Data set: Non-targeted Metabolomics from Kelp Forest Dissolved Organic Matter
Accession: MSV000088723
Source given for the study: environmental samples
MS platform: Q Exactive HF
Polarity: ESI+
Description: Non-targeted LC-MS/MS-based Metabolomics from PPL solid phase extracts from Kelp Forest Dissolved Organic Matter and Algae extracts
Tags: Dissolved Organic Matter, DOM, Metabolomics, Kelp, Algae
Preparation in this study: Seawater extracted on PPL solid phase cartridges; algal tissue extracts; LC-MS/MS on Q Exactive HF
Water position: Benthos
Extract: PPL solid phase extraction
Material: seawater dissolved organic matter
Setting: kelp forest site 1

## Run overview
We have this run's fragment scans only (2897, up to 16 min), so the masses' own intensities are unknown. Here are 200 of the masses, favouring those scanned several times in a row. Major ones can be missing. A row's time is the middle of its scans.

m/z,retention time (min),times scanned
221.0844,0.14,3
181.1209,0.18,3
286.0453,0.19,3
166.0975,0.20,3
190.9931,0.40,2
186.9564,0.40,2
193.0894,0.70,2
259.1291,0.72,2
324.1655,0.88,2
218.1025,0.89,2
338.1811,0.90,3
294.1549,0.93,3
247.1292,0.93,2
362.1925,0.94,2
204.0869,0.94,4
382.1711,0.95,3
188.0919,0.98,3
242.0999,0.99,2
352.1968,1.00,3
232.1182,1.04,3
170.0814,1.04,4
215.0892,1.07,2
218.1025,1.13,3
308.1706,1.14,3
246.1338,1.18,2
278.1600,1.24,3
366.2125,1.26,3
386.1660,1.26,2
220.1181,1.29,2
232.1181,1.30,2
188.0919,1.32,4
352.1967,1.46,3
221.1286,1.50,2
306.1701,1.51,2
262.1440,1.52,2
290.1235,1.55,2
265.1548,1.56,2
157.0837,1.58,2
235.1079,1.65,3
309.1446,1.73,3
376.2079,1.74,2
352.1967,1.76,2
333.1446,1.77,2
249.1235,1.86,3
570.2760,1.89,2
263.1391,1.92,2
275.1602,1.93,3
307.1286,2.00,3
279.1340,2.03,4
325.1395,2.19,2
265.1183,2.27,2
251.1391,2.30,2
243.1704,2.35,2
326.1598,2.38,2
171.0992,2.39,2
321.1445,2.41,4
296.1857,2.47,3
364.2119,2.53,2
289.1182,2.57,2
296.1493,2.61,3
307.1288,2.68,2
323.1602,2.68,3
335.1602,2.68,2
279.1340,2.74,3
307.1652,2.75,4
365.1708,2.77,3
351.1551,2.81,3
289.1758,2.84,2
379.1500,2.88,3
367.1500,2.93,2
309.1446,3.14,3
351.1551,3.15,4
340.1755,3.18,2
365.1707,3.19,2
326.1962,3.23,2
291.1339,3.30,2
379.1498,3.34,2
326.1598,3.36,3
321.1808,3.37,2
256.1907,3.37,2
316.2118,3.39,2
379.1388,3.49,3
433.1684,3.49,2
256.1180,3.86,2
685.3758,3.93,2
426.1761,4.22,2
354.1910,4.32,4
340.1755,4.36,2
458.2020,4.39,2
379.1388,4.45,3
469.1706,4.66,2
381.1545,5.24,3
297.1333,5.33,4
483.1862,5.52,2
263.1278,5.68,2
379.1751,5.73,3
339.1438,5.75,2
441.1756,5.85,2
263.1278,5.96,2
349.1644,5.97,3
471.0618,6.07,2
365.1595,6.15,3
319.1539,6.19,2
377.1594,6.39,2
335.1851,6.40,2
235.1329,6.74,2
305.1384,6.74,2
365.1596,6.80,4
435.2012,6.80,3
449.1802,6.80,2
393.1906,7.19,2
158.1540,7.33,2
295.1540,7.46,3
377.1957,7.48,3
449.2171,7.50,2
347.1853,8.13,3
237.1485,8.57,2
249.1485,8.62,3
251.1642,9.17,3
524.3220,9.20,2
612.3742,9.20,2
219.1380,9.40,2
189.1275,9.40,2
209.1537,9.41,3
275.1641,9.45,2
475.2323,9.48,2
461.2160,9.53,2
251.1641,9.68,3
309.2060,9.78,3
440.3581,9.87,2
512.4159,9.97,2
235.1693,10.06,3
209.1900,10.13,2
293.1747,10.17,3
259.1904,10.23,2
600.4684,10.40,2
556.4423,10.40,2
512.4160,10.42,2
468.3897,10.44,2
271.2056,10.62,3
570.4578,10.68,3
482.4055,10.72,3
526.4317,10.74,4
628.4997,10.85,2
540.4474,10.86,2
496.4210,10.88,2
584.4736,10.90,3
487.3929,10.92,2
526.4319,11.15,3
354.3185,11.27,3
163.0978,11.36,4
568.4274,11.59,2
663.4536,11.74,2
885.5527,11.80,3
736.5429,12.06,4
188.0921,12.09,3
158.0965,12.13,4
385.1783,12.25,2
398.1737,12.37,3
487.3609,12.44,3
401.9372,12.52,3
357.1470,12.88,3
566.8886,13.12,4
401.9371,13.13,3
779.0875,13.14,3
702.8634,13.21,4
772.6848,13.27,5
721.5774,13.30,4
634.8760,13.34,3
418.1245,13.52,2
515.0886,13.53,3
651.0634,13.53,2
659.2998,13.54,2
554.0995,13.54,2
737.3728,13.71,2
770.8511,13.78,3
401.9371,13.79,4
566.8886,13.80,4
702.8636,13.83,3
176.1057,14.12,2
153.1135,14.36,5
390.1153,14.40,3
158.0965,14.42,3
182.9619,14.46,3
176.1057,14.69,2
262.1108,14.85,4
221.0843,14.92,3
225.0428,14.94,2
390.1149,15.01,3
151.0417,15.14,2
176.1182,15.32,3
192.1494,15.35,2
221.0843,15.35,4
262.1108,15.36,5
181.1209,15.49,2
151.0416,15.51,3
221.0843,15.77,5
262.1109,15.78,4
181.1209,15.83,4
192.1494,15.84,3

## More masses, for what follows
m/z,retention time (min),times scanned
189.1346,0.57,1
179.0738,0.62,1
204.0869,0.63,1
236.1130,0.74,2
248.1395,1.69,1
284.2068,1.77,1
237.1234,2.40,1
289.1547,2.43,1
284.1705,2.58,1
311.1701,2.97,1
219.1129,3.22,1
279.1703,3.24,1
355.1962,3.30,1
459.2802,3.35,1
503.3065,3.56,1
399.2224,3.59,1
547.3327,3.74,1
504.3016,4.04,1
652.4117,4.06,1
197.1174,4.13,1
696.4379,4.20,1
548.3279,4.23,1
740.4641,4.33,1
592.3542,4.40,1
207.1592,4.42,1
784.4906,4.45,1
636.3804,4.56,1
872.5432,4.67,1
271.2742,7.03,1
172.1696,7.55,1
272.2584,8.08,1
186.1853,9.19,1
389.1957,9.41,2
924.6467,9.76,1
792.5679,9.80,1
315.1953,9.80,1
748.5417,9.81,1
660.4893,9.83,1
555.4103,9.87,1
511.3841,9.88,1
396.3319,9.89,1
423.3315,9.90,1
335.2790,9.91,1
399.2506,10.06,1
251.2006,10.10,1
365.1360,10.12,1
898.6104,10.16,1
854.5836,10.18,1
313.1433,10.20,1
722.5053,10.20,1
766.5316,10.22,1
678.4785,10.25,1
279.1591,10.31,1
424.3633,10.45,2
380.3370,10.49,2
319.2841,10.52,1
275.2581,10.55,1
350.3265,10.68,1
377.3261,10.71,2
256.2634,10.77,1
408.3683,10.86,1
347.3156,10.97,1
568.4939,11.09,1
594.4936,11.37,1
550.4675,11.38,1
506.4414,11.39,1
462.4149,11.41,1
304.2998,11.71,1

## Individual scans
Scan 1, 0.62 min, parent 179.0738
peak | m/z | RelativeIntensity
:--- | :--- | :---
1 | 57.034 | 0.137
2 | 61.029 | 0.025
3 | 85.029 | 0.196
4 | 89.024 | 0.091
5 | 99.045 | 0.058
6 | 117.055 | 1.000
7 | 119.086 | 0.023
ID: C7H14O3S, [M+H]+: C[S+](C)CCC(O)CC(=O)[O-] or an isomer (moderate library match).
Peak formulas, by exact mass: m/z 57.034 C3H5O+; m/z 61.029 C2H5O2+; m/z 89.024 C3H5O3+ (loss of C4H10S); m/z 99.045 C5H7O2+; m/z 117.055 C5H9O3+ (loss of C2H6S)

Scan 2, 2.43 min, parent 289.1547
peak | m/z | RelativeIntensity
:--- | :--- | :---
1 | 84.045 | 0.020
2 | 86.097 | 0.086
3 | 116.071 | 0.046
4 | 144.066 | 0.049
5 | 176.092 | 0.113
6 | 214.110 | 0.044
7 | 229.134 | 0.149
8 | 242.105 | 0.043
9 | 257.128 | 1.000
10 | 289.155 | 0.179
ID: [M+H]+ of C16H20N2O3; best candidate, uncertain: COC(=O)c1ccc(C)cc1C1=NC(C)(C(C)C)C(=O)N1.
Candidates for C16H20N2O3 [M+H]+, with the chance of each: COC(=O)c1ccc(C)cc1C1=NC(C)(C(C)C)C(=O)N1 (61%); Imazamethabenz methyl (meta), COC(=O)c1cc(C)ccc1C1=NC(C)(C(C)C)C(=O)N1 (16%); Rollipyrrole, C=CC1=C(C)C(=O)NC1(C=C1NC(=O)C(CC)=C1C)OC (6%); CCC1=C(C)C(=O)NC1=Cc1[nH]c(C)c(C(=O)OC)c1C (4%); none of these (13%)
Peak formulas, by exact mass: m/z 86.097 C5H12N+; m/z 116.071 C5H10NO2+; m/z 144.066 C6H10NO3+; m/z 229.134 C14H17N2O+ (loss of C2H4O2); m/z 257.128 C15H17N2O2+ (loss of CH4O); m/z 289.155 C16H21N2O3+ precursor

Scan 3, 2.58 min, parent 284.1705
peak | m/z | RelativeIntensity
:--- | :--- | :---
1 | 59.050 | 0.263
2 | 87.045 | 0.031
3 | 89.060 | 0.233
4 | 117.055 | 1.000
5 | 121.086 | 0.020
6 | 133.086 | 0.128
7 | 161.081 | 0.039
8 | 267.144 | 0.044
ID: [M+NH4]+ of C11H22O7; best candidate, uncertain: COC(=O)COCCOCCOCCOCCO. Class: Carboxylic acids and derivatives.
Candidates for C11H22O7 [M+NH4]+, with the chance of each: COC(=O)COCCOCCOCCOCCO (68%); none of these (32%)
Peak formulas, by exact mass: m/z 59.050 C3H7O+; m/z 89.060 C4H9O2+; m/z 117.055 C5H9O3+; m/z 133.086 C6H13O3+; m/z 267.144 C11H23O7+ (loss of NH3)

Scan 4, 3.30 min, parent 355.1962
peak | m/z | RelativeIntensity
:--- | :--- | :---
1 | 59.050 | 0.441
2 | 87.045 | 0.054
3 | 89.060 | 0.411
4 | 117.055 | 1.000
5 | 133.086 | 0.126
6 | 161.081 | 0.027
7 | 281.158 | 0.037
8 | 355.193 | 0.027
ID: [M+H]+ of C15H30O9; best candidate, uncertain: COC(=O)COCCOCCOCCOCCOCCOCCO. Class: Carboxylic acids and derivatives.
Candidates for C15H30O9 [M+H]+, with the chance of each: COC(=O)COCCOCCOCCOCCOCCOCCO (61%); none of these (39%)
Peak formulas, by exact mass: m/z 59.050 C3H7O+; m/z 87.045 C4H7O2+; m/z 89.060 C4H9O2+; m/z 117.055 C5H9O3+; m/z 133.086 C6H13O3+

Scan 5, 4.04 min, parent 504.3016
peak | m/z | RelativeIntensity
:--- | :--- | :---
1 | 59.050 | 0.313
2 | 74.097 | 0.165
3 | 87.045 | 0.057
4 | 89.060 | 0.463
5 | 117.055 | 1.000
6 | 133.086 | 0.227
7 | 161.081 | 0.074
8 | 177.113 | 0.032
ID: [M+NH4]+ of C21H42O12, probably COC(=O)COCCOCCOCCOCCOCCOCCOCCOCCOCCO. Class: Carboxylic acids and derivatives.
Candidates for C21H42O12 [M+NH4]+, with the chance of each: COC(=O)COCCOCCOCCOCCOCCOCCOCCOCCOCCO (78%); none of these (22%)
Peak formulas, by exact mass: m/z 59.050 C3H7O+; m/z 87.045 C4H7O2+; m/z 89.060 C4H9O2+ (piece *CCOCCO); m/z 117.055 C5H9O3+; m/z 133.086 C6H13O3+ (piece *CCOCCOCCO); m/z 161.081 C7H13O4+

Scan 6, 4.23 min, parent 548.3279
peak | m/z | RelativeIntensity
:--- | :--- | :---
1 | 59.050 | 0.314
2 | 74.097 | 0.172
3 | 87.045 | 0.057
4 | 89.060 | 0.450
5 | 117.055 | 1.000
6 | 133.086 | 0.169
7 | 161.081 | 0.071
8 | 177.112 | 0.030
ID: [M+NH4]+ of C23H46O13, probably COC(=O)COCCOCCOCCOCCOCCOCCOCCOCCOCCOCCO.
Candidates for C23H46O13 [M+NH4]+, with the chance of each: COC(=O)COCCOCCOCCOCCOCCOCCOCCOCCOCCOCCO (71%); O=C(O)CCOCCOCCOCCOCCOCCOCCOCCOCCOCCOCCO (4%); none of these (25%)
Peak formulas, by exact mass: m/z 59.050 C3H7O+; m/z 87.045 C4H7O2+; m/z 89.060 C4H9O2+ (piece *CCOCCO); m/z 117.055 C5H9O3+; m/z 133.086 C6H13O3+ (piece *CCOCCOCCO); m/z 161.081 C7H13O4+

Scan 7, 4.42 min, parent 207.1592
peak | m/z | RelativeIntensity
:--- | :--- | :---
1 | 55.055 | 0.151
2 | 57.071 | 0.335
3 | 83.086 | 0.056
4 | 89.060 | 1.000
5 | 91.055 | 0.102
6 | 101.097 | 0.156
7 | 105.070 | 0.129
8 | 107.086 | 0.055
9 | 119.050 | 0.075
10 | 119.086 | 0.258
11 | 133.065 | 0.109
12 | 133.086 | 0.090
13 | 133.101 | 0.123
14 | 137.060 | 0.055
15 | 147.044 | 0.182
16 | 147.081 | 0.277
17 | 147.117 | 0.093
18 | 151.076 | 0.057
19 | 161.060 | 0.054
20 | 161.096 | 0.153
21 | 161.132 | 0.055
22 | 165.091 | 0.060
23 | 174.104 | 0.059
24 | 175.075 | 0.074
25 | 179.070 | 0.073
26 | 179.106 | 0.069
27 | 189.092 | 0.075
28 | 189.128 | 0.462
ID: [M+H]+ of C10H22O4; a weak lead is Triethylene glycol monobutyl ether, CCCCOCCOCCOCCO or something close to it.
Candidates for C10H22O4 [M+H]+, with the chance of each: Triethylene glycol monobutyl ether, CCCCOCCOCCOCCO (24%); CCCOCCCOCCOCCO (in silico) (3%); none of these (73%)
Peak formulas, by exact mass: m/z 55.055 C4H7+; m/z 57.071 C4H9+; m/z 83.086 C6H11+; m/z 89.060 C4H9O2+; m/z 91.055 C7H7+; m/z 101.097 C6H13O+; m/z 105.070 C8H9+; m/z 107.086 C8H11+; m/z 119.086 C9H11+; m/z 133.086 C6H13O3+ (loss of C4H10O)

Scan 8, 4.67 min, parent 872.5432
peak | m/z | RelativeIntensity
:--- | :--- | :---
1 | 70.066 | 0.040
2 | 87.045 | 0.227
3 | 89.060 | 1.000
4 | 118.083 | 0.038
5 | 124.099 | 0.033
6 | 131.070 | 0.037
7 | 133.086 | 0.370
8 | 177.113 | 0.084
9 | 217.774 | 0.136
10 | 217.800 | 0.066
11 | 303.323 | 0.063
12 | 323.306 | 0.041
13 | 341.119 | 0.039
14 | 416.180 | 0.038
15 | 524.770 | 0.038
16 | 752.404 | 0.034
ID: [M+NH4]+ of C38H78O20, probably OCCOCCOCCOCCOCCOCCOCCOCCOCCOCCOCCOCCOCCOCCOCCOCCOCCOCCOCCO. Class: Organooxygen compounds.
Candidates for C38H78O20 [M+NH4]+, with the chance of each: OCCOCCOCCOCCOCCOCCOCCOCCOCCOCCOCCOCCOCCOCCOCCOCCOCCOCCOCCO (71%); none of these (29%)
Peak formulas, by exact mass: m/z 87.045 C4H7O2+; m/z 89.060 C4H9O2+ (piece *CCOCCO); m/z 133.086 C6H13O3+ (piece *CCOCCOCCO); m/z 177.113 C8H17O4+ (piece *CCOCCOCCOCCO)

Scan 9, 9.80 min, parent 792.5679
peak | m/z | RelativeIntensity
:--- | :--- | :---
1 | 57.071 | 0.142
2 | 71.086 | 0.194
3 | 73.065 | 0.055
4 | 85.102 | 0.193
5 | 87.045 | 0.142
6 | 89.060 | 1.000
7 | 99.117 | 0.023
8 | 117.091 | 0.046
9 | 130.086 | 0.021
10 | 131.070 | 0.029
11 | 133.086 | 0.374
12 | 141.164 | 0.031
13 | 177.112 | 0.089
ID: [M+NH4]+ of C38H78O15; probably CCCCCCCCCCOCCOCCOCCOCCOCCOCCOCCOCCOCCOCCOCCOCCOCCOCCO or a near isomer. Class: Organooxygen compounds.
Peak formulas, by exact mass: m/z 57.071 C4H9+; m/z 71.086 C5H11+; m/z 73.065 C4H9O+; m/z 85.102 C6H13+; m/z 87.045 C4H7O2+; m/z 89.060 C4H9O2+; m/z 117.091 C6H13O2+; m/z 133.086 C6H13O3+; m/z 177.112 C8H17O4+

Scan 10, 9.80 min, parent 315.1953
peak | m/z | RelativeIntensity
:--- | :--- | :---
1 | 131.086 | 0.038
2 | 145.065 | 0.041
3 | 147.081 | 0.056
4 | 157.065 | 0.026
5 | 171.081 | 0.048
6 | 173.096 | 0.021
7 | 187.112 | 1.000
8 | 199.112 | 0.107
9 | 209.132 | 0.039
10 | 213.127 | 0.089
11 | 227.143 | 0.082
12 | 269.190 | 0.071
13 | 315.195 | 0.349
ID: C20H26O3, seen as [M+H]+. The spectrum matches 1,4a-dimethyl-9-oxo-7-propan-2-yl-3,4,10,10a-tetrahydro-2H-phenanthrene-1-carboxylic acid, c1(C(C)C)ccc2c(c1)C(=O)CC1C(C)(C(=O)O)CCCC21C (MSI level 2).
Peak formulas, by exact mass: m/z 131.086 C10H11+; m/z 145.065 C10H9O+; m/z 147.081 C10H11O+; m/z 171.081 C12H11O+; m/z 173.096 C12H13O+; m/z 187.112 C13H15O+; m/z 199.112 C14H15O+; m/z 209.132 C16H17+; m/z 213.127 C15H17O+; m/z 227.143 C16H19O+ (loss of C4H8O2); m/z 269.190 C19H25O+ (loss of CH2O2); m/z 315.195 C20H27O3+ precursor

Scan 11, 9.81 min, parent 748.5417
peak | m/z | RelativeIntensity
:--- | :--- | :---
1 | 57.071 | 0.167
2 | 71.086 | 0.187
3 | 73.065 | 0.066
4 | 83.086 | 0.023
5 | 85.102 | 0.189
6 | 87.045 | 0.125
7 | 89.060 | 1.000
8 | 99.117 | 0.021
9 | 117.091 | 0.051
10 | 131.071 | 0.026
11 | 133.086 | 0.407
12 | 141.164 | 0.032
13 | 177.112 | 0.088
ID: [M+NH4]+ of C36H74O14; a weak lead is CCCCCCCCCCOCCOCCOCCOCCOCCOCCOCCOCCOCCOCCOCCOCCOCCO or something close to it. Class: Organooxygen compounds.
Peak formulas, by exact mass: m/z 57.071 C4H9+; m/z 71.086 C5H11+; m/z 73.065 C4H9O+; m/z 85.102 C6H13+; m/z 87.045 C4H7O2+; m/z 89.060 C4H9O2+; m/z 117.091 C6H13O2+; m/z 133.086 C6H13O3+; m/z 177.112 C8H17O4+

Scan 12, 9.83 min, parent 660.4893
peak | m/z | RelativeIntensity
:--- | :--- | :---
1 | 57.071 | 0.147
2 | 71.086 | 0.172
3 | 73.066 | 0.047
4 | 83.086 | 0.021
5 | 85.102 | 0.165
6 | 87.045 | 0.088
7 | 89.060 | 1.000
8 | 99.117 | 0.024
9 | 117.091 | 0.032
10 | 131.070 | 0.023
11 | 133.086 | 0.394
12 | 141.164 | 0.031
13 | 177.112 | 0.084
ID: [M+NH4]+ of C32H66O12; a weak lead is CCCCCCCCCCOCCOCCOCCOCCOCCOCCOCCOCCOCCOCCOCCO or something close to it.
Peak formulas, by exact mass: m/z 57.071 C4H9+; m/z 71.086 C5H11+; m/z 73.066 C4H9O+; m/z 85.102 C6H13+; m/z 87.045 C4H7O2+; m/z 89.060 C4H9O2+; m/z 133.086 C6H13O3+; m/z 177.112 C8H17O4+

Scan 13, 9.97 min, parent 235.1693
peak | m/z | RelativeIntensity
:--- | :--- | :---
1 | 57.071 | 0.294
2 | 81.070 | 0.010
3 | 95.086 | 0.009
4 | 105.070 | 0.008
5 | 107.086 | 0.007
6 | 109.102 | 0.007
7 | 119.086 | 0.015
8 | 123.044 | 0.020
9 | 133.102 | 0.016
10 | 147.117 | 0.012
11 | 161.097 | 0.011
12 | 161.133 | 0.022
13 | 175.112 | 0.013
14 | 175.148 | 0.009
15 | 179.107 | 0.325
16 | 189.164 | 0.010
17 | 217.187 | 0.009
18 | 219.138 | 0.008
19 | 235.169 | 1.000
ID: [M+H]+ of C15H22O2, probably 3,5-Ditert-butyl-4-hydroxybenzaldehyde, CC(C)(C)c1cc(C=O)cc(C(C)(C)C)c1O.
Candidates for C15H22O2 [M+H]+, with the chance of each: 3,5-Ditert-butyl-4-hydroxybenzaldehyde, CC(C)(C)c1cc(C=O)cc(C(C)(C)C)c1O (87%); 3,5-Di-tert-butylsalicylaldehyde, CC(C)(C)c1cc(C=O)c(O)c(C(C)(C)C)c1 (6%); none of these (7%)
Peak formulas, by exact mass: m/z 57.071 C4H9+ (piece *C(C)(C)C); m/z 119.086 C9H11+; m/z 123.044 C7H7O2+; m/z 133.102 C10H13+; m/z 161.133 C12H17+ (loss of C3H6O2); m/z 179.107 C11H15O2+ (piece *c1cc(C=O)cc(C(C)(C)C)c1O); m/z 235.169 C15H23O2+ precursor

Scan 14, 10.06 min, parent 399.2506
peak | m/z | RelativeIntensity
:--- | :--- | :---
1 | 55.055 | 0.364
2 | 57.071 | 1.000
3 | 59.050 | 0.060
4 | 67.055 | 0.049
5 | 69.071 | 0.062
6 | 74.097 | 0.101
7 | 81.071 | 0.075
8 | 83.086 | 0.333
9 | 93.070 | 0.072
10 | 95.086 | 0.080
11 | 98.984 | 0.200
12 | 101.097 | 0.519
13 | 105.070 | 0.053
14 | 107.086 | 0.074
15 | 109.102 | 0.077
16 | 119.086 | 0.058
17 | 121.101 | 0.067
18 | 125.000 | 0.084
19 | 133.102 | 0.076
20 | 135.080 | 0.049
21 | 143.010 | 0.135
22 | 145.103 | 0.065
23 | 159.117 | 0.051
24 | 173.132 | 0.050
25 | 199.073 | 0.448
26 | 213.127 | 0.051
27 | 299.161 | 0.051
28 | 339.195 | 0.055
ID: [M+H]+ of C18H39O7P; best candidate, uncertain: Tri(butoxyethyl)phosphate, CCCCOCCOP(=O)(OCCOCCCC)OCCOCCCC.
Candidates for C18H39O7P [M+H]+, with the chance of each: Tri(butoxyethyl)phosphate, CCCCOCCOP(=O)(OCCOCCCC)OCCOCCCC (65%); tris[2-(2-methylpropoxy)ethyl] phosphate, CC(C)COCCOP(=O)(OCCOCC(C)C)OCCOCC(C)C (3%); tris(2-butan-2-yloxyethyl) phosphate, CCC(C)OCCOP(=O)(OCCOC(C)CC)OCCOC(C)CC (3%); none of these (29%)
Peak formulas, by exact mass: m/z 55.055 C4H7+; m/z 57.071 C4H9+; m/z 59.050 C3H7O+; m/z 67.055 C5H7+; m/z 69.071 C5H9+; m/z 81.071 C6H9+; m/z 83.086 C6H11+; m/z 93.070 C7H9+; m/z 95.086 C7H11+; m/z 98.984 H4O4P+; m/z 101.097 C6H13O+; m/z 105.070 C8H9+; m/z 107.086 C8H11+; m/z 109.102 C8H13+; m/z 119.086 C9H11+; m/z 121.101 C9H13+; m/z 125.000 C2H6O4P+; m/z 133.102 C10H13+; m/z 135.080 C9H11O+; m/z 143.010 C2H8O5P+; m/z 159.117 C12H15+; m/z 199.073 C6H16O5P+; m/z 213.127 C15H17O+; m/z 339.195 C15H32O6P+ (loss of C3H8O)

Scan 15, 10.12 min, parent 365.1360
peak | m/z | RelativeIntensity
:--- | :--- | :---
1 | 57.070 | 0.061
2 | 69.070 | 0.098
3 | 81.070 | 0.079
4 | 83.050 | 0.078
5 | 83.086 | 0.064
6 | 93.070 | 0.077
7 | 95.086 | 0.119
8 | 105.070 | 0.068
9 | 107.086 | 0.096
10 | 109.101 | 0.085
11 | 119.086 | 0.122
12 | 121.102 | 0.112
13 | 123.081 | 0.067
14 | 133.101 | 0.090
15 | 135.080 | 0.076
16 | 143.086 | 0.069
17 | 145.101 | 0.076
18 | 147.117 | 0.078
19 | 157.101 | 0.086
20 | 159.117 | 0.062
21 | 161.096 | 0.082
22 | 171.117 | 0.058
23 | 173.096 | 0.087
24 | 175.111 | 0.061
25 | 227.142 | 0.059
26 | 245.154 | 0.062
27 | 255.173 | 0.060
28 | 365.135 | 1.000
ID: [M+Na]+ of C20H22O5; probably Di(propylene glycol) dibenzoate, CC(COCC(C)OC(=O)c1ccccc1)OC(=O)c1ccccc1 or a near isomer. Class: Benzene and substituted derivatives. This ion alone may not settle the call.
Peak formulas, by exact mass: m/z 57.070 C4H9+; m/z 69.070 C5H9+; m/z 81.070 C6H9+; m/z 83.050 C5H7O+; m/z 83.086 C6H11+; m/z 93.070 C7H9+; m/z 95.086 C7H11+; m/z 105.070 C8H9+; m/z 107.086 C8H11+; m/z 109.101 C8H13+; m/z 119.086 C9H11+; m/z 121.102 C9H13+; m/z 123.081 C8H11O+; m/z 133.101 C10H13+; m/z 135.080 C9H11O+; m/z 143.086 C11H11+; m/z 145.101 C11H13+; m/z 147.117 C11H15+; m/z 157.101 C12H13+; m/z 159.117 C12H15+; m/z 161.096 C11H13O+; m/z 171.117 C13H15+; m/z 173.096 C12H13O+; m/z 175.111 C12H15O+; m/z 245.154 C16H21O2+; m/z 365.135 C20H22NaO5+ precursor

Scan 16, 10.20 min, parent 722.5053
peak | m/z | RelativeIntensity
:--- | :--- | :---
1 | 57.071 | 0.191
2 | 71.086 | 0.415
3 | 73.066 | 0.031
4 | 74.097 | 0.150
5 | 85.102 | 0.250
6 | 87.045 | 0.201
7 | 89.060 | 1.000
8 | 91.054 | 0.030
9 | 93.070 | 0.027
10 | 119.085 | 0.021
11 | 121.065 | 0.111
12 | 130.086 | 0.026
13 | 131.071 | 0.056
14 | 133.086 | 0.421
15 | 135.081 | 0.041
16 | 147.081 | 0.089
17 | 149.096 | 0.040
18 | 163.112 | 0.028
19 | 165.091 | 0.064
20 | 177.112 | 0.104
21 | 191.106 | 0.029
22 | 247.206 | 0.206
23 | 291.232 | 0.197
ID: [M+NH4]+ of C37H68O12; a weak lead is CCCCCCCCCc1ccc(OCCOCCOCCOCCOCCOCCOCCOCCOCCOCCOCCO)cc1 or something close to it.
Candidates for C37H68O12 [M+NH4]+, with the chance of each: CCCCCCCCCc1ccc(OCCOCCOCCOCCOCCOCCOCCOCCOCCOCCOCCO)cc1 (37%); CCCCCCC(C)(C)c1ccc(OCCOCCOCCOCCOCCOCCOCCOCCOCCOCCOCCO)cc1 (11%); CCC(C)CCC(CC)c1ccc(OCCOCCOCCOCCOCCOCCOCCOCCOCCOCCOCCO)cc1 (6%); none of these (46%)
Peak formulas, by exact mass: m/z 57.071 C4H9+; m/z 71.086 C5H11+; m/z 85.102 C6H13+; m/z 87.045 C4H7O2+; m/z 89.060 C4H9O2+; m/z 121.065 C8H9O+; m/z 131.071 C6H11O3+; m/z 133.086 C6H13O3+; m/z 135.081 C9H11O+; m/z 147.081 C10H11O+; m/z 165.091 C10H13O2+; m/z 177.112 C8H17O4+; m/z 247.206 C17H27O+; m/z 291.232 C19H31O2+

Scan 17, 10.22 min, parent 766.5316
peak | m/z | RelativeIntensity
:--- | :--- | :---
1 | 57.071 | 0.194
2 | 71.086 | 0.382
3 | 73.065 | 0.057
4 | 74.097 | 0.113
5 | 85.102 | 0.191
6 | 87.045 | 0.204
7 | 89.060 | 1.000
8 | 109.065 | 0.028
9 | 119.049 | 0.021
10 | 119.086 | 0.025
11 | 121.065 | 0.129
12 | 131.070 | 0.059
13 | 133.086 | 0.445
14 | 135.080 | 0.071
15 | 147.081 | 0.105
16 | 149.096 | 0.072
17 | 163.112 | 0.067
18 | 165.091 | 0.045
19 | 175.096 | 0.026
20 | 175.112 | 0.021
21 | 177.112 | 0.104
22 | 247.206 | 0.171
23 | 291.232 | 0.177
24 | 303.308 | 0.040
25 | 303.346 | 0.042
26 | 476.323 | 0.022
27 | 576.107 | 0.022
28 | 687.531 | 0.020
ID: [M+NH4]+ of C39H72O13; a weak lead is CCCCCCCCCc1ccc(OCCOCCOCCOCCOCCOCCOCCOCCOCCOCCOCCOCCO)cc1 or something close to it. Class: Phenol ethers.
Candidates for C39H72O13 [M+NH4]+, with the chance of each: CCCCCCCCCc1ccc(OCCOCCOCCOCCOCCOCCOCCOCCOCCOCCOCCOCCO)cc1 (34%); CCCCCCC(C)(C)c1ccc(OCCOCCOCCOCCOCCOCCOCCOCCOCCOCCOCCOCCO)cc1 (10%); CCC(C)CCC(CC)c1ccc(OCCOCCOCCOCCOCCOCCOCCOCCOCCOCCOCCOCCO)cc1 (6%); CCCCC(CCCC)c1ccc(OCCOCCOCCOCCOCCOCCOCCOCCOCCOCCOCCOCCO)cc1 (3%); none of these (47%)
Peak formulas, by exact mass: m/z 57.071 C4H9+; m/z 71.086 C5H11+; m/z 73.065 C4H9O+; m/z 85.102 C6H13+; m/z 87.045 C4H7O2+; m/z 89.060 C4H9O2+; m/z 121.065 C8H9O+; m/z 131.070 C6H11O3+; m/z 133.086 C6H13O3+; m/z 135.080 C9H11O+; m/z 147.081 C10H11O+; m/z 149.096 C10H13O+; m/z 163.112 C11H15O+; m/z 165.091 C10H13O2+; m/z 177.112 C8H17O4+; m/z 247.206 C17H27O+; m/z 291.232 C19H31O2+

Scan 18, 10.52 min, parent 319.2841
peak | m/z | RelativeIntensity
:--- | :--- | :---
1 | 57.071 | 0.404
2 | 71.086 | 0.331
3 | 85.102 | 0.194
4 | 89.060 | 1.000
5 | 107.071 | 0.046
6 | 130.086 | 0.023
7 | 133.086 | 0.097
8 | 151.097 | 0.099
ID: Neutral formula C18H38O4 ([M+H]+); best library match Triethylene Glycol Monododecyl Ether, SMILES CCCCCCCCCCCCOCCOCCOCCO. Branching and double-bond position are not determined by this spectrum.
Peak formulas, by exact mass: m/z 57.071 C4H9+; m/z 71.086 C5H11+; m/z 85.102 C6H13+; m/z 107.071 C4H11O3+; m/z 151.097 C6H15O4+

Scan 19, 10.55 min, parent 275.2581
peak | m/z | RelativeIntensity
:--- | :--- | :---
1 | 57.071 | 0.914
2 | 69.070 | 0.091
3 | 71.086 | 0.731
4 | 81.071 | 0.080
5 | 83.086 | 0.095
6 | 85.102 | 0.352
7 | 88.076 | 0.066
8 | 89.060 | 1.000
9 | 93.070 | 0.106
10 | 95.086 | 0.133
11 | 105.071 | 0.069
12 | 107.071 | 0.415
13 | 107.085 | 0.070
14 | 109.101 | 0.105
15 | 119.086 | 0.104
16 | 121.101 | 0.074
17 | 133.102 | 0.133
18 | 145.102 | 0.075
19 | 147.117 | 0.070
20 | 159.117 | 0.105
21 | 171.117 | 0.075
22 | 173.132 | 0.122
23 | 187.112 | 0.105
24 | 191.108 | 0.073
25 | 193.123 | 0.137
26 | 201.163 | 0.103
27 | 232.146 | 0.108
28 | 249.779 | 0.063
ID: [M+H]+ of C16H34O3; probably 2-(2-dodecoxyethoxy)ethanol, CCCCCCCCCCCCOCCOCCO or a near isomer.
Peak formulas, by exact mass: m/z 57.071 C4H9+; m/z 69.070 C5H9+; m/z 71.086 C5H11+; m/z 81.071 C6H9+; m/z 83.086 C6H11+; m/z 85.102 C6H13+; m/z 93.070 C7H9+; m/z 95.086 C7H11+; m/z 107.071 C4H11O3+; m/z 107.085 C8H11+; m/z 109.101 C8H13+; m/z 121.101 C9H13+

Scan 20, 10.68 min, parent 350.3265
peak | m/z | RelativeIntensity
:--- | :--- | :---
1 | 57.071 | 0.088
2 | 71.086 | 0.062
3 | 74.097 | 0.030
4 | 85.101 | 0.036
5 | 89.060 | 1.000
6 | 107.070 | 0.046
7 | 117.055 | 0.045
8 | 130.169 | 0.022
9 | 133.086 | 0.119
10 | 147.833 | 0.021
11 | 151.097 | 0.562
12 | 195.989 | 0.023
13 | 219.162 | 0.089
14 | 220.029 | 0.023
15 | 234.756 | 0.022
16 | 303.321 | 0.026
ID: [M+NH4]+ of C19H40O4; a weak lead is 2-[2-(2-tridecoxyethoxy)ethoxy]ethanol, CCCCCCCCCCCCCOCCOCCOCCO or something close to it. Class: Organooxygen compounds.
Peak formulas, by exact mass: m/z 57.071 C4H9+; m/z 71.086 C5H11+; m/z 107.070 C4H11O3+; m/z 117.055 C5H9O3+; m/z 151.097 C6H15O4+

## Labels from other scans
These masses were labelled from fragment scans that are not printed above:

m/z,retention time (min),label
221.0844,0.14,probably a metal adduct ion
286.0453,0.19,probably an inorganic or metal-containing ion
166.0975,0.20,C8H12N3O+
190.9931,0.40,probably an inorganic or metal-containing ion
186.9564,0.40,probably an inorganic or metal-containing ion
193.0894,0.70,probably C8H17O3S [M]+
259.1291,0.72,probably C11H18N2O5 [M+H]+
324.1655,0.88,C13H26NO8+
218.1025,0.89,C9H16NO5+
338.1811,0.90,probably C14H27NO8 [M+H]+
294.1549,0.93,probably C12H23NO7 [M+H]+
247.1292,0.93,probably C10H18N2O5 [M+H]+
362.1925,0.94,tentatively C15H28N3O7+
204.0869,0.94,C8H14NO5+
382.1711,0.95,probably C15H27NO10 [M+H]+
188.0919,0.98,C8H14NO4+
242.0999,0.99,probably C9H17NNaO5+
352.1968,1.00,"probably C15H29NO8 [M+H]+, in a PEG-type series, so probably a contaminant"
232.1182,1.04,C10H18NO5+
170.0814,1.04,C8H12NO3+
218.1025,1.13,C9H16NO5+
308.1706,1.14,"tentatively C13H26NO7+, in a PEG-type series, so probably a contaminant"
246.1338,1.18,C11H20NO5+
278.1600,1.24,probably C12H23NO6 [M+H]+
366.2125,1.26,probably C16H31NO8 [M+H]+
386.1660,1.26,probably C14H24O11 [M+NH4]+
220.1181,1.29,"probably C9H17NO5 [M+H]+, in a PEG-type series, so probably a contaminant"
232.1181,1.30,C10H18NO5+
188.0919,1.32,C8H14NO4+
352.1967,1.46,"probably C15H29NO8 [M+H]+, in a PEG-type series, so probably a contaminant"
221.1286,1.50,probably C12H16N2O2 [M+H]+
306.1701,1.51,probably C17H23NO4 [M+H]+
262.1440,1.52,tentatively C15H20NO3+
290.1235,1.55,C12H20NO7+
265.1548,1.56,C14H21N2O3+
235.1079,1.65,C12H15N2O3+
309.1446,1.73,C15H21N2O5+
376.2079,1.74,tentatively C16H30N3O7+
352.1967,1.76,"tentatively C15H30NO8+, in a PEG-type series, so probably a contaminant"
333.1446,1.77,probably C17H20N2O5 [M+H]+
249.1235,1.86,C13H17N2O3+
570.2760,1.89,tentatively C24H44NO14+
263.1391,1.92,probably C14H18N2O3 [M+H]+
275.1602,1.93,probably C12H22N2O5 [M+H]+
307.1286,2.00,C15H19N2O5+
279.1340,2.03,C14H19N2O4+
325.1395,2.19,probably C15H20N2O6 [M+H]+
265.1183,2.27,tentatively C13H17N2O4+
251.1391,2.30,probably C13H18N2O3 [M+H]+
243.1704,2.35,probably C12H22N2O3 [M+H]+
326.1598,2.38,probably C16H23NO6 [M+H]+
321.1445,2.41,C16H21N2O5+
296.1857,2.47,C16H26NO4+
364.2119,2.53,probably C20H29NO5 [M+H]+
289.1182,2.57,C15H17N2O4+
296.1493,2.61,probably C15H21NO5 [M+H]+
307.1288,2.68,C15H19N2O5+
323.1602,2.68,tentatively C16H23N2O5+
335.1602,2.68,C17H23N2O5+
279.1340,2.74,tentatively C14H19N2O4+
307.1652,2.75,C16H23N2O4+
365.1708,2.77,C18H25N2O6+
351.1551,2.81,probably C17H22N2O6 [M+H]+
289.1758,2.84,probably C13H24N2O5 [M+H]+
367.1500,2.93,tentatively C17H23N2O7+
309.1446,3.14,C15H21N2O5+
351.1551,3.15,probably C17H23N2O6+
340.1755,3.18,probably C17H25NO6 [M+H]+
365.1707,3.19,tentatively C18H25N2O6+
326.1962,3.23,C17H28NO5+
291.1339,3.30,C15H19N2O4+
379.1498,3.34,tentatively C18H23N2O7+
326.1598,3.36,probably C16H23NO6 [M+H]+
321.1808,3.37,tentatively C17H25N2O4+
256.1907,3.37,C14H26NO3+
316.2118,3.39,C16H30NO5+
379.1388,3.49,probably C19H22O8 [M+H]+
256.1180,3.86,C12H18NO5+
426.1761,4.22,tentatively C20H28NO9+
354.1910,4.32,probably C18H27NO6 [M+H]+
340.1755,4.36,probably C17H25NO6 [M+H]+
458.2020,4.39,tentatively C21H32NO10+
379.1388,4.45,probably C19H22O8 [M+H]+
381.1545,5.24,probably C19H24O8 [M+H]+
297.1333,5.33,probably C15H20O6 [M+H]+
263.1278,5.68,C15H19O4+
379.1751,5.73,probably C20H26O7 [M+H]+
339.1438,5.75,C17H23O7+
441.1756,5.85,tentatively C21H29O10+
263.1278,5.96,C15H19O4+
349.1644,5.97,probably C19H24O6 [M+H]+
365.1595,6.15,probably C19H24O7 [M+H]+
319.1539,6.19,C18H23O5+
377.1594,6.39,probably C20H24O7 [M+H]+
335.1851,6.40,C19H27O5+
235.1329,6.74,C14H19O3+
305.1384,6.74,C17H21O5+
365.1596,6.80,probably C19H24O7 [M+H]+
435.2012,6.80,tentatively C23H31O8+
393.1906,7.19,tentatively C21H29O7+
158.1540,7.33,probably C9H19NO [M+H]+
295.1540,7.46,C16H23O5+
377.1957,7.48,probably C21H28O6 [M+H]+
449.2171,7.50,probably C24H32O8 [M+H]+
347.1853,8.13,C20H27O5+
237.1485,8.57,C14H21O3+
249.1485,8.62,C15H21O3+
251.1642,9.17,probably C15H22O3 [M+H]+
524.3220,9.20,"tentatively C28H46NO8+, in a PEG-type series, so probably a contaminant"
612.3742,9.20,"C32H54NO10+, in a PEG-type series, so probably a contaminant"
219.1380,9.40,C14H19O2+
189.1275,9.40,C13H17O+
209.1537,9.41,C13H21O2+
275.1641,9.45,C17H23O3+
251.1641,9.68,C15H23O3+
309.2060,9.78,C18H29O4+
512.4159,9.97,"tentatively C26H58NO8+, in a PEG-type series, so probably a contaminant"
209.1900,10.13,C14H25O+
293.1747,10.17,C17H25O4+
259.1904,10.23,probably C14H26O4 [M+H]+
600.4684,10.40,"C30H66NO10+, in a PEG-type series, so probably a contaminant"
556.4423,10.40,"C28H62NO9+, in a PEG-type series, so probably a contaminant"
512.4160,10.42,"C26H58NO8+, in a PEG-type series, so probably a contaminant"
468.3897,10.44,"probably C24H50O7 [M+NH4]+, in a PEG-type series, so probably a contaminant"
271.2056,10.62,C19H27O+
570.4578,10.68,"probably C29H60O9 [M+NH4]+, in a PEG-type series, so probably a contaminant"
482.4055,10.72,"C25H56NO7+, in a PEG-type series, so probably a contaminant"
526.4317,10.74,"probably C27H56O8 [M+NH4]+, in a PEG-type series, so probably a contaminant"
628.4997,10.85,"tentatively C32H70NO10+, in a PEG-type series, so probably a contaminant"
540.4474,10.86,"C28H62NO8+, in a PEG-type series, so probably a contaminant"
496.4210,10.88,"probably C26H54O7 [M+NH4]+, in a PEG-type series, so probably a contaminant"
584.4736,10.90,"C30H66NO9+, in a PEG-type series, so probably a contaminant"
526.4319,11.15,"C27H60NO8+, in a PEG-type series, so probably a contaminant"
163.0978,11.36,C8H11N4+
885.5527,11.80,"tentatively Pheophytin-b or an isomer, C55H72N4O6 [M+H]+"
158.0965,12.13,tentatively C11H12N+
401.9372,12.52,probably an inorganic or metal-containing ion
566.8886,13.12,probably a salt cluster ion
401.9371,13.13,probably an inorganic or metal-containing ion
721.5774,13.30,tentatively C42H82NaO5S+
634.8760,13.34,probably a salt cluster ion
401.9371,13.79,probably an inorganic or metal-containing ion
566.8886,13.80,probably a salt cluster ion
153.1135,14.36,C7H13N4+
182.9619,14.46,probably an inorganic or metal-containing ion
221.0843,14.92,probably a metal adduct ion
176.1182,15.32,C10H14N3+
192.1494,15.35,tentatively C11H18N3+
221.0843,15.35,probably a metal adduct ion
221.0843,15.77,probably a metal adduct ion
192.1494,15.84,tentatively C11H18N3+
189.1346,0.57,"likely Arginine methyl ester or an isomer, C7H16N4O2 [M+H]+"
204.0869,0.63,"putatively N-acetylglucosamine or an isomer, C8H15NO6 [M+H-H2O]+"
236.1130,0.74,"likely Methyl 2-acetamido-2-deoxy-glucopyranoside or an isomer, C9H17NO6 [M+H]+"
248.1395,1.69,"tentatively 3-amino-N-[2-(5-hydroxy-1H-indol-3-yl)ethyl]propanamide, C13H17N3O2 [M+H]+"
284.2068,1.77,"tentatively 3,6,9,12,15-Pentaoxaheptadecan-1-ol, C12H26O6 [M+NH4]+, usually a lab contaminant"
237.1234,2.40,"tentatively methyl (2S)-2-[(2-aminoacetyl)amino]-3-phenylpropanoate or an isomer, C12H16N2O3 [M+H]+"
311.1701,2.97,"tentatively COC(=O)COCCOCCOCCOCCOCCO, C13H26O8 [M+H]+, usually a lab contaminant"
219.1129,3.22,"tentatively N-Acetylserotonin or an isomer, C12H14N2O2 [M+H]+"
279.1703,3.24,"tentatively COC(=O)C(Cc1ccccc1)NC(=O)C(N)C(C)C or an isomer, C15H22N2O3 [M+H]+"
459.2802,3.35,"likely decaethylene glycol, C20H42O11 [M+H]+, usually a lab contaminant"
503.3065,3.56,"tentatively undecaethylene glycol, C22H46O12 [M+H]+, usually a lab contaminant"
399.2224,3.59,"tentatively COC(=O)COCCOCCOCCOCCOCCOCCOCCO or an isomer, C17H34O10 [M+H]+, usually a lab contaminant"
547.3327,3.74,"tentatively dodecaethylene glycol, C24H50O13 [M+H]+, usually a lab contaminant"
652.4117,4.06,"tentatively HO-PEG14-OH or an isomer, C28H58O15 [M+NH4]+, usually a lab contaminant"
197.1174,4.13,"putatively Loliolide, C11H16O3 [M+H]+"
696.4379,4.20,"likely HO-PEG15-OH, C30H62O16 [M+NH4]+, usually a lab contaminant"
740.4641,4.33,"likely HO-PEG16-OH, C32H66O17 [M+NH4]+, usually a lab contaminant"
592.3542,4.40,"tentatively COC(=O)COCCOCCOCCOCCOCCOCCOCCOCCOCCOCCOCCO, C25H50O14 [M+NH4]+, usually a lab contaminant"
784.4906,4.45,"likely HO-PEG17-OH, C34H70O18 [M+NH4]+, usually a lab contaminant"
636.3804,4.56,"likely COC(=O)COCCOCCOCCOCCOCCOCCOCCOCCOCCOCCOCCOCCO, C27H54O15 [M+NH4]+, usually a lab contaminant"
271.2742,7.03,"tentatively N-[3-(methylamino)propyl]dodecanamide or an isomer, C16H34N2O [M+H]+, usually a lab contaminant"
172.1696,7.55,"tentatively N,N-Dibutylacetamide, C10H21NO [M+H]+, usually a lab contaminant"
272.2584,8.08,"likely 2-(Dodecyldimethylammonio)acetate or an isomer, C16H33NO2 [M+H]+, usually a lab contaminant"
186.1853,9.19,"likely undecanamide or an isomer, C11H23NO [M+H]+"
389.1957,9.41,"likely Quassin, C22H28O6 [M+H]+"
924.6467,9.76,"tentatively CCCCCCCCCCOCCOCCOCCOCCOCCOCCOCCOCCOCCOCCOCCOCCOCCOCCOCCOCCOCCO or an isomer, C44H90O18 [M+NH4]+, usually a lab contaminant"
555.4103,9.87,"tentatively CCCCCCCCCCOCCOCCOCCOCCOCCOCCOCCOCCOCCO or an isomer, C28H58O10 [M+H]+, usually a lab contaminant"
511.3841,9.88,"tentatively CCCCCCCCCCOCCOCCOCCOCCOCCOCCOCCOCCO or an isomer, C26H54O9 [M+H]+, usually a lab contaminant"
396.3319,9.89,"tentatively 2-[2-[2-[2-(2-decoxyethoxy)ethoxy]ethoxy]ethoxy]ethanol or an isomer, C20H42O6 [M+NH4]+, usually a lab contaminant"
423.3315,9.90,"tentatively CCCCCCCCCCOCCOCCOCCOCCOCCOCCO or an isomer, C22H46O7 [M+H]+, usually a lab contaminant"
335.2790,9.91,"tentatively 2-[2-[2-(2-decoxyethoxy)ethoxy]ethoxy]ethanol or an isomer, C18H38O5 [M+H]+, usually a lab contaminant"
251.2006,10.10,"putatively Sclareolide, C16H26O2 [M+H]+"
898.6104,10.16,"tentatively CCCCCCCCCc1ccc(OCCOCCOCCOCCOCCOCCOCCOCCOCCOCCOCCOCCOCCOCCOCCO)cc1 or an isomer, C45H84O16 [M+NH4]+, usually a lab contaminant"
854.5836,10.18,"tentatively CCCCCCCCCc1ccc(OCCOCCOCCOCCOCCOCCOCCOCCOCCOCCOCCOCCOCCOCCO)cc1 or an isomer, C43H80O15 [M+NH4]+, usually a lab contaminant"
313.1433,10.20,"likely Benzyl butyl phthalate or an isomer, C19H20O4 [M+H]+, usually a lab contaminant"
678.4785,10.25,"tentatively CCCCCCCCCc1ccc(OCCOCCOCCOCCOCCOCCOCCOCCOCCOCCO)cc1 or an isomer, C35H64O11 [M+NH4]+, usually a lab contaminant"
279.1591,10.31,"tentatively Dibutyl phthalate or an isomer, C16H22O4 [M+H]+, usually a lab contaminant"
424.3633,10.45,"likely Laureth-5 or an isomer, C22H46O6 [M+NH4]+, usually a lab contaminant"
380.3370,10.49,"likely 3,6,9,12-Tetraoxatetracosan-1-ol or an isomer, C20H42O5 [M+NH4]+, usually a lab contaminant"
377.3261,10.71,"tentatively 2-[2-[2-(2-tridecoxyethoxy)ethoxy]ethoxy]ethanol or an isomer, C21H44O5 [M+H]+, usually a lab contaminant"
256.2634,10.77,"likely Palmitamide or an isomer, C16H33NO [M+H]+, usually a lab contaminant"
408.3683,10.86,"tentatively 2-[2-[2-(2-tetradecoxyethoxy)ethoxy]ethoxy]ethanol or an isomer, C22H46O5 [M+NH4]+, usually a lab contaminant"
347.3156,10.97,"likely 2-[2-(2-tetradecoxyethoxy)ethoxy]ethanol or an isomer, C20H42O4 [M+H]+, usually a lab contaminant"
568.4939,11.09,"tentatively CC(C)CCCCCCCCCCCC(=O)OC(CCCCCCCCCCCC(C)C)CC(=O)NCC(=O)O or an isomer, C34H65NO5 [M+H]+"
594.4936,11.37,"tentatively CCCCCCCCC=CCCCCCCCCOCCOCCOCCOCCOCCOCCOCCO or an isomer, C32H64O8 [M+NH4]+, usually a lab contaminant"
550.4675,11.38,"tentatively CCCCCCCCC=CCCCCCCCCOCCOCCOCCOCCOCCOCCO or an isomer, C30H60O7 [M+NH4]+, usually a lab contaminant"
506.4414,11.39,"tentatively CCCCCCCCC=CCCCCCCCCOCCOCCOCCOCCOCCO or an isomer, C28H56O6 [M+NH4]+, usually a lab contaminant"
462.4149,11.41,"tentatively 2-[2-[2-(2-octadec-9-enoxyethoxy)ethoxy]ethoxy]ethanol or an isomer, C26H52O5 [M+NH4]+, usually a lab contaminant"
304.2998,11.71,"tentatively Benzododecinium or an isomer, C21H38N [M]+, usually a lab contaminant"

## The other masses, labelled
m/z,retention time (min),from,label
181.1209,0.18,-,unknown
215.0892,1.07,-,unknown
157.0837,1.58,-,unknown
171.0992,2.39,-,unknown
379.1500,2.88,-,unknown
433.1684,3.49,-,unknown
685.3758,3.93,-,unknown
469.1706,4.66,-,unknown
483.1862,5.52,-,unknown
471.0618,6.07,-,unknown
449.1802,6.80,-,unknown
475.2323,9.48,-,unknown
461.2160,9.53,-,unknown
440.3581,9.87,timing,"probably [M+NH4]+ of the molecule that gives 423.3315 (tentatively CCCCCCCCCCOCCOCCOCCOCCOCCOCCO or an isomer), usually a lab contaminant"
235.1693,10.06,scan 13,"likely 3,5-Ditert-butyl-4-hydroxybenzaldehyde, C15H22O2 [M+H]+, usually a lab contaminant"
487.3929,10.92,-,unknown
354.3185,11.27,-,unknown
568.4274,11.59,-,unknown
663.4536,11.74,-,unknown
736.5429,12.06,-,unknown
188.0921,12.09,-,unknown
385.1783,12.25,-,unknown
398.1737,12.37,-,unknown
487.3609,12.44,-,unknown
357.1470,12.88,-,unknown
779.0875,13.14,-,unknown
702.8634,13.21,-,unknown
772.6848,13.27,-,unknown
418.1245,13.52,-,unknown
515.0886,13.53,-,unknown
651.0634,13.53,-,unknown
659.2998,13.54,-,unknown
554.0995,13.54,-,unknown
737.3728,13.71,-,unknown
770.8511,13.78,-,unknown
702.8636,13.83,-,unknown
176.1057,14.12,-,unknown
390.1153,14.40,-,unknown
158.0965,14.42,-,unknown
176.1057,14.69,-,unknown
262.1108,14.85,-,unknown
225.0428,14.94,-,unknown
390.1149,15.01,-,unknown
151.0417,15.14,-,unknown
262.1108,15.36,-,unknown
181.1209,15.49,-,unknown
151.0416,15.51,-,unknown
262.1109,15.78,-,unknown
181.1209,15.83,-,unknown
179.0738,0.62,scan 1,"tentatively C[S+](C)CCC(O)CC(=O)[O-] or an isomer, C7H14O3S [M+H]+"
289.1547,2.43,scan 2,"tentatively COC(=O)c1ccc(C)cc1C1=NC(C)(C(C)C)C(=O)N1, C16H20N2O3 [M+H]+"
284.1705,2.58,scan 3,"tentatively COC(=O)COCCOCCOCCOCCO, C11H22O7 [M+NH4]+, usually a lab contaminant"
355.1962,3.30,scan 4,"tentatively COC(=O)COCCOCCOCCOCCOCCOCCO, C15H30O9 [M+H]+, usually a lab contaminant"
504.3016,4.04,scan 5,"likely COC(=O)COCCOCCOCCOCCOCCOCCOCCOCCOCCO, C21H42O12 [M+NH4]+, usually a lab contaminant"
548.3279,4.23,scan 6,"likely COC(=O)COCCOCCOCCOCCOCCOCCOCCOCCOCCOCCO, C23H46O13 [M+NH4]+, usually a lab contaminant"
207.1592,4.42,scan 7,"tentatively Triethylene glycol monobutyl ether or an isomer, C10H22O4 [M+H]+, usually a lab contaminant"
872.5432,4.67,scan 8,"likely OCCOCCOCCOCCOCCOCCOCCOCCOCCOCCOCCOCCOCCOCCOCCOCCOCCOCCOCCO, C38H78O20 [M+NH4]+, usually a lab contaminant"
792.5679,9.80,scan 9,"likely CCCCCCCCCCOCCOCCOCCOCCOCCOCCOCCOCCOCCOCCOCCOCCOCCOCCO or an isomer, C38H78O15 [M+NH4]+, usually a lab contaminant"
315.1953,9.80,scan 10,"putatively 1,4a-dimethyl-9-oxo-7-propan-2-yl-3,4,10,10a-tetrahydro-2H-phenanthrene-1-carboxylic acid, C20H26O3 [M+H]+"
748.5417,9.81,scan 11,"tentatively CCCCCCCCCCOCCOCCOCCOCCOCCOCCOCCOCCOCCOCCOCCOCCOCCO or an isomer, C36H74O14 [M+NH4]+, usually a lab contaminant"
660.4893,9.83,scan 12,"tentatively CCCCCCCCCCOCCOCCOCCOCCOCCOCCOCCOCCOCCOCCOCCO or an isomer, C32H66O12 [M+NH4]+, usually a lab contaminant"
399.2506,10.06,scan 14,"tentatively Tri(butoxyethyl)phosphate, C18H39O7P [M+H]+, usually a lab contaminant"
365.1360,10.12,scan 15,"likely Di(propylene glycol) dibenzoate or an isomer, C20H22O5 [M+Na]+, usually a lab contaminant"
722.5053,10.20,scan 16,"tentatively CCCCCCCCCc1ccc(OCCOCCOCCOCCOCCOCCOCCOCCOCCOCCOCCO)cc1 or an isomer, C37H68O12 [M+NH4]+, usually a lab contaminant"
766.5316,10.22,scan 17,"tentatively CCCCCCCCCc1ccc(OCCOCCOCCOCCOCCOCCOCCOCCOCCOCCOCCOCCO)cc1 or an isomer, C39H72O13 [M+NH4]+, usually a lab contaminant"
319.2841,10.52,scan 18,"putatively Triethylene Glycol Monododecyl Ether or an isomer, C18H38O4 [M+H]+, usually a lab contaminant"
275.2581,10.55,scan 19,"likely 2-(2-dodecoxyethoxy)ethanol or an isomer, C16H34O3 [M+H]+, usually a lab contaminant"
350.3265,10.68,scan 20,"tentatively 2-[2-(2-tridecoxyethoxy)ethoxy]ethanol or an isomer, C19H40O4 [M+NH4]+, usually a lab contaminant"

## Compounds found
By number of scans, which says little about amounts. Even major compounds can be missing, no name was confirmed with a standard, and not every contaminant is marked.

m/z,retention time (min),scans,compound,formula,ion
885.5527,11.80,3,tentatively Pheophytin-b or an isomer,C55H72N4O6,[M+H]+
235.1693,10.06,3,"likely 3,5-Ditert-butyl-4-hydroxybenzaldehyde, usually a lab contaminant",C15H22O2,[M+H]+
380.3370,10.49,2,"likely 3,6,9,12-Tetraoxatetracosan-1-ol or an isomer, usually a lab contaminant",C20H42O5,[M+NH4]+
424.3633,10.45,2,"likely Laureth-5 or an isomer, usually a lab contaminant",C22H46O6,[M+NH4]+
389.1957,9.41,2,likely Quassin,C22H28O6,[M+H]+
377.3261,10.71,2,"tentatively 2-[2-[2-(2-tridecoxyethoxy)ethoxy]ethoxy]ethanol or an isomer, usually a lab contaminant",C21H44O5,[M+H]+
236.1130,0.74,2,likely Methyl 2-acetamido-2-deoxy-glucopyranoside or an isomer,C9H17NO6,[M+H]+
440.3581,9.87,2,"tentatively CCCCCCCCCCOCCOCCOCCOCCOCCOCCO or an isomer, usually a lab contaminant",C22H46O7,probably [M+NH4]+
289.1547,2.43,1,tentatively COC(=O)c1ccc(C)cc1C1=NC(C)(C(C)C)C(=O)N1,C16H20N2O3,[M+H]+
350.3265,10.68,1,"tentatively 2-[2-(2-tridecoxyethoxy)ethoxy]ethanol or an isomer, usually a lab contaminant",C19H40O4,[M+NH4]+
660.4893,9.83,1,"tentatively CCCCCCCCCCOCCOCCOCCOCCOCCOCCOCCOCCOCCOCCOCCO or an isomer, usually a lab contaminant",C32H66O12,[M+NH4]+
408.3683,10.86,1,"tentatively 2-[2-[2-(2-tetradecoxyethoxy)ethoxy]ethoxy]ethanol or an isomer, usually a lab contaminant",C22H46O5,[M+NH4]+
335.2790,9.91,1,"tentatively 2-[2-[2-(2-decoxyethoxy)ethoxy]ethoxy]ethanol or an isomer, usually a lab contaminant",C18H38O5,[M+H]+
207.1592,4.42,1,"tentatively Triethylene glycol monobutyl ether or an isomer, usually a lab contaminant",C10H22O4,[M+H]+
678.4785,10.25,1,"tentatively CCCCCCCCCc1ccc(OCCOCCOCCOCCOCCOCCOCCOCCOCCOCCO)cc1 or an isomer, usually a lab contaminant",C35H64O11,[M+NH4]+
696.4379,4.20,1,"likely HO-PEG15-OH, usually a lab contaminant",C30H62O16,[M+NH4]+
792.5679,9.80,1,"likely CCCCCCCCCCOCCOCCOCCOCCOCCOCCOCCOCCOCCOCCOCCOCCOCCOCCO or an isomer, usually a lab contaminant",C38H78O15,[M+NH4]+
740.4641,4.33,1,"likely HO-PEG16-OH, usually a lab contaminant",C32H66O17,[M+NH4]+
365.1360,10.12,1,"likely Di(propylene glycol) dibenzoate or an isomer, usually a lab contaminant",C20H22O5,[M+Na]+
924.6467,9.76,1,"tentatively CCCCCCCCCCOCCOCCOCCOCCOCCOCCOCCOCCOCCOCCOCCOCCOCCOCCOCCOCCOCCO or an isomer, usually a lab contaminant",C44H90O18,[M+NH4]+
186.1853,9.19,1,likely undecanamide or an isomer,C11H23NO,[M+H]+
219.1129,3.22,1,tentatively N-Acetylserotonin or an isomer,C12H14N2O2,[M+H]+
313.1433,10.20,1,"likely Benzyl butyl phthalate or an isomer, usually a lab contaminant",C19H20O4,[M+H]+
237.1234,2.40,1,tentatively methyl (2S)-2-[(2-aminoacetyl)amino]-3-phenylpropanoate or an isomer,C12H16N2O3,[M+H]+
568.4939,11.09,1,tentatively CC(C)CCCCCCCCCCCC(=O)OC(CCCCCCCCCCCC(C)C)CC(=O)NCC(=O)O or an isomer,C34H65NO5,[M+H]+
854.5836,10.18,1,"tentatively CCCCCCCCCc1ccc(OCCOCCOCCOCCOCCOCCOCCOCCOCCOCCOCCOCCOCCOCCO)cc1 or an isomer, usually a lab contaminant",C43H80O15,[M+NH4]+
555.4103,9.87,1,"tentatively CCCCCCCCCCOCCOCCOCCOCCOCCOCCOCCOCCOCCO or an isomer, usually a lab contaminant",C28H58O10,[M+H]+
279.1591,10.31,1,"tentatively Dibutyl phthalate or an isomer, usually a lab contaminant",C16H22O4,[M+H]+
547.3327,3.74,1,"tentatively dodecaethylene glycol, usually a lab contaminant",C24H50O13,[M+H]+
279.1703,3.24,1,tentatively COC(=O)C(Cc1ccccc1)NC(=O)C(N)C(C)C or an isomer,C15H22N2O3,[M+H]+
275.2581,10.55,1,"likely 2-(2-dodecoxyethoxy)ethanol or an isomer, usually a lab contaminant",C16H34O3,[M+H]+
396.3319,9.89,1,"tentatively 2-[2-[2-[2-(2-decoxyethoxy)ethoxy]ethoxy]ethoxy]ethanol or an isomer, usually a lab contaminant",C20H42O6,[M+NH4]+
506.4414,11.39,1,"tentatively CCCCCCCCC=CCCCCCCCCOCCOCCOCCOCCOCCO or an isomer, usually a lab contaminant",C28H56O6,[M+NH4]+
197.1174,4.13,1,putatively Loliolide,C11H16O3,[M+H]+
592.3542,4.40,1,"tentatively COC(=O)COCCOCCOCCOCCOCCOCCOCCOCCOCCOCCOCCO, usually a lab contaminant",C25H50O14,[M+NH4]+
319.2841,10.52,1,"putatively Triethylene Glycol Monododecyl Ether or an isomer, usually a lab contaminant",C18H38O4,[M+H]+
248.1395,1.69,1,tentatively 3-amino-N-[2-(5-hydroxy-1H-indol-3-yl)ethyl]propanamide,C13H17N3O2,[M+H]+
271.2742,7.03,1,"tentatively N-[3-(methylamino)propyl]dodecanamide or an isomer, usually a lab contaminant",C16H34N2O,[M+H]+
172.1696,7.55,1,"tentatively N,N-Dibutylacetamide, usually a lab contaminant",C10H21NO,[M+H]+
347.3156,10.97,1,"likely 2-[2-(2-tetradecoxyethoxy)ethoxy]ethanol or an isomer, usually a lab contaminant",C20H42O4,[M+H]+
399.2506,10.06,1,"tentatively Tri(butoxyethyl)phosphate, usually a lab contaminant",C18H39O7P,[M+H]+
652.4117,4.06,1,"tentatively HO-PEG14-OH or an isomer, usually a lab contaminant",C28H58O15,[M+NH4]+
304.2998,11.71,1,"tentatively Benzododecinium or an isomer, usually a lab contaminant",C21H38N,[M]+
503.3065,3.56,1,"tentatively undecaethylene glycol, usually a lab contaminant",C22H46O12,[M+H]+
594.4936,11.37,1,"tentatively CCCCCCCCC=CCCCCCCCCOCCOCCOCCOCCOCCOCCOCCO or an isomer, usually a lab contaminant",C32H64O8,[M+NH4]+
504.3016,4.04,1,"likely COC(=O)COCCOCCOCCOCCOCCOCCOCCOCCOCCO, usually a lab contaminant",C21H42O12,[M+NH4]+
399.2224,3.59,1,"tentatively COC(=O)COCCOCCOCCOCCOCCOCCOCCO or an isomer, usually a lab contaminant",C17H34O10,[M+H]+
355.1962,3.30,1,"tentatively COC(=O)COCCOCCOCCOCCOCCOCCO, usually a lab contaminant",C15H30O9,[M+H]+
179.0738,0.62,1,tentatively C[S+](C)CCC(O)CC(=O)[O-] or an isomer,C7H14O3S,[M+H]+
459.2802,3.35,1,"likely decaethylene glycol, usually a lab contaminant",C20H42O11,[M+H]+
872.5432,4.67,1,"likely OCCOCCOCCOCCOCCOCCOCCOCCOCCOCCOCCOCCOCCOCCOCCOCCOCCOCCOCCO, usually a lab contaminant",C38H78O20,[M+NH4]+
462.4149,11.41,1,"tentatively 2-[2-[2-(2-octadec-9-enoxyethoxy)ethoxy]ethoxy]ethanol or an isomer, usually a lab contaminant",C26H52O5,[M+NH4]+
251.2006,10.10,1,putatively Sclareolide,C16H26O2,[M+H]+
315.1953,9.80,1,"putatively 1,4a-dimethyl-9-oxo-7-propan-2-yl-3,4,10,10a-tetrahydro-2H-phenanthrene-1-carboxylic acid",C20H26O3,[M+H]+
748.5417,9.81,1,"tentatively CCCCCCCCCCOCCOCCOCCOCCOCCOCCOCCOCCOCCOCCOCCOCCOCCO or an isomer, usually a lab contaminant",C36H74O14,[M+NH4]+
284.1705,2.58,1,"tentatively COC(=O)COCCOCCOCCOCCO, usually a lab contaminant",C11H22O7,[M+NH4]+
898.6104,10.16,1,"tentatively CCCCCCCCCc1ccc(OCCOCCOCCOCCOCCOCCOCCOCCOCCOCCOCCOCCOCCOCCOCCO)cc1 or an isomer, usually a lab contaminant",C45H84O16,[M+NH4]+
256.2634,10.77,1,"likely Palmitamide or an isomer, usually a lab contaminant",C16H33NO,[M+H]+
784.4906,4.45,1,"likely HO-PEG17-OH, usually a lab contaminant",C34H70O18,[M+NH4]+
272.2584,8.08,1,"likely 2-(Dodecyldimethylammonio)acetate or an isomer, usually a lab contaminant",C16H33NO2,[M+H]+
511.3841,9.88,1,"tentatively CCCCCCCCCCOCCOCCOCCOCCOCCOCCOCCOCCO or an isomer, usually a lab contaminant",C26H54O9,[M+H]+
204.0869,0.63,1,putatively N-acetylglucosamine or an isomer,C8H15NO6,[M+H-H2O]+
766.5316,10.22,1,"tentatively CCCCCCCCCc1ccc(OCCOCCOCCOCCOCCOCCOCCOCCOCCOCCOCCOCCO)cc1 or an isomer, usually a lab contaminant",C39H72O13,[M+NH4]+
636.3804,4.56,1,"likely COC(=O)COCCOCCOCCOCCOCCOCCOCCOCCOCCOCCOCCOCCO, usually a lab contaminant",C27H54O15,[M+NH4]+
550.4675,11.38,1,"tentatively CCCCCCCCC=CCCCCCCCCOCCOCCOCCOCCOCCOCCO or an isomer, usually a lab contaminant",C30H60O7,[M+NH4]+
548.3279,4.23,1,"likely COC(=O)COCCOCCOCCOCCOCCOCCOCCOCCOCCOCCO, usually a lab contaminant",C23H46O13,[M+NH4]+
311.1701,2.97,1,"tentatively COC(=O)COCCOCCOCCOCCOCCO, usually a lab contaminant",C13H26O8,[M+H]+
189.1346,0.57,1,likely Arginine methyl ester or an isomer,C7H16N4O2,[M+H]+
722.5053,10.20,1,"tentatively CCCCCCCCCc1ccc(OCCOCCOCCOCCOCCOCCOCCOCCOCCOCCOCCO)cc1 or an isomer, usually a lab contaminant",C37H68O12,[M+NH4]+
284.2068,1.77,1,"tentatively 3,6,9,12,15-Pentaoxaheptadecan-1-ol, usually a lab contaminant",C12H26O6,[M+NH4]+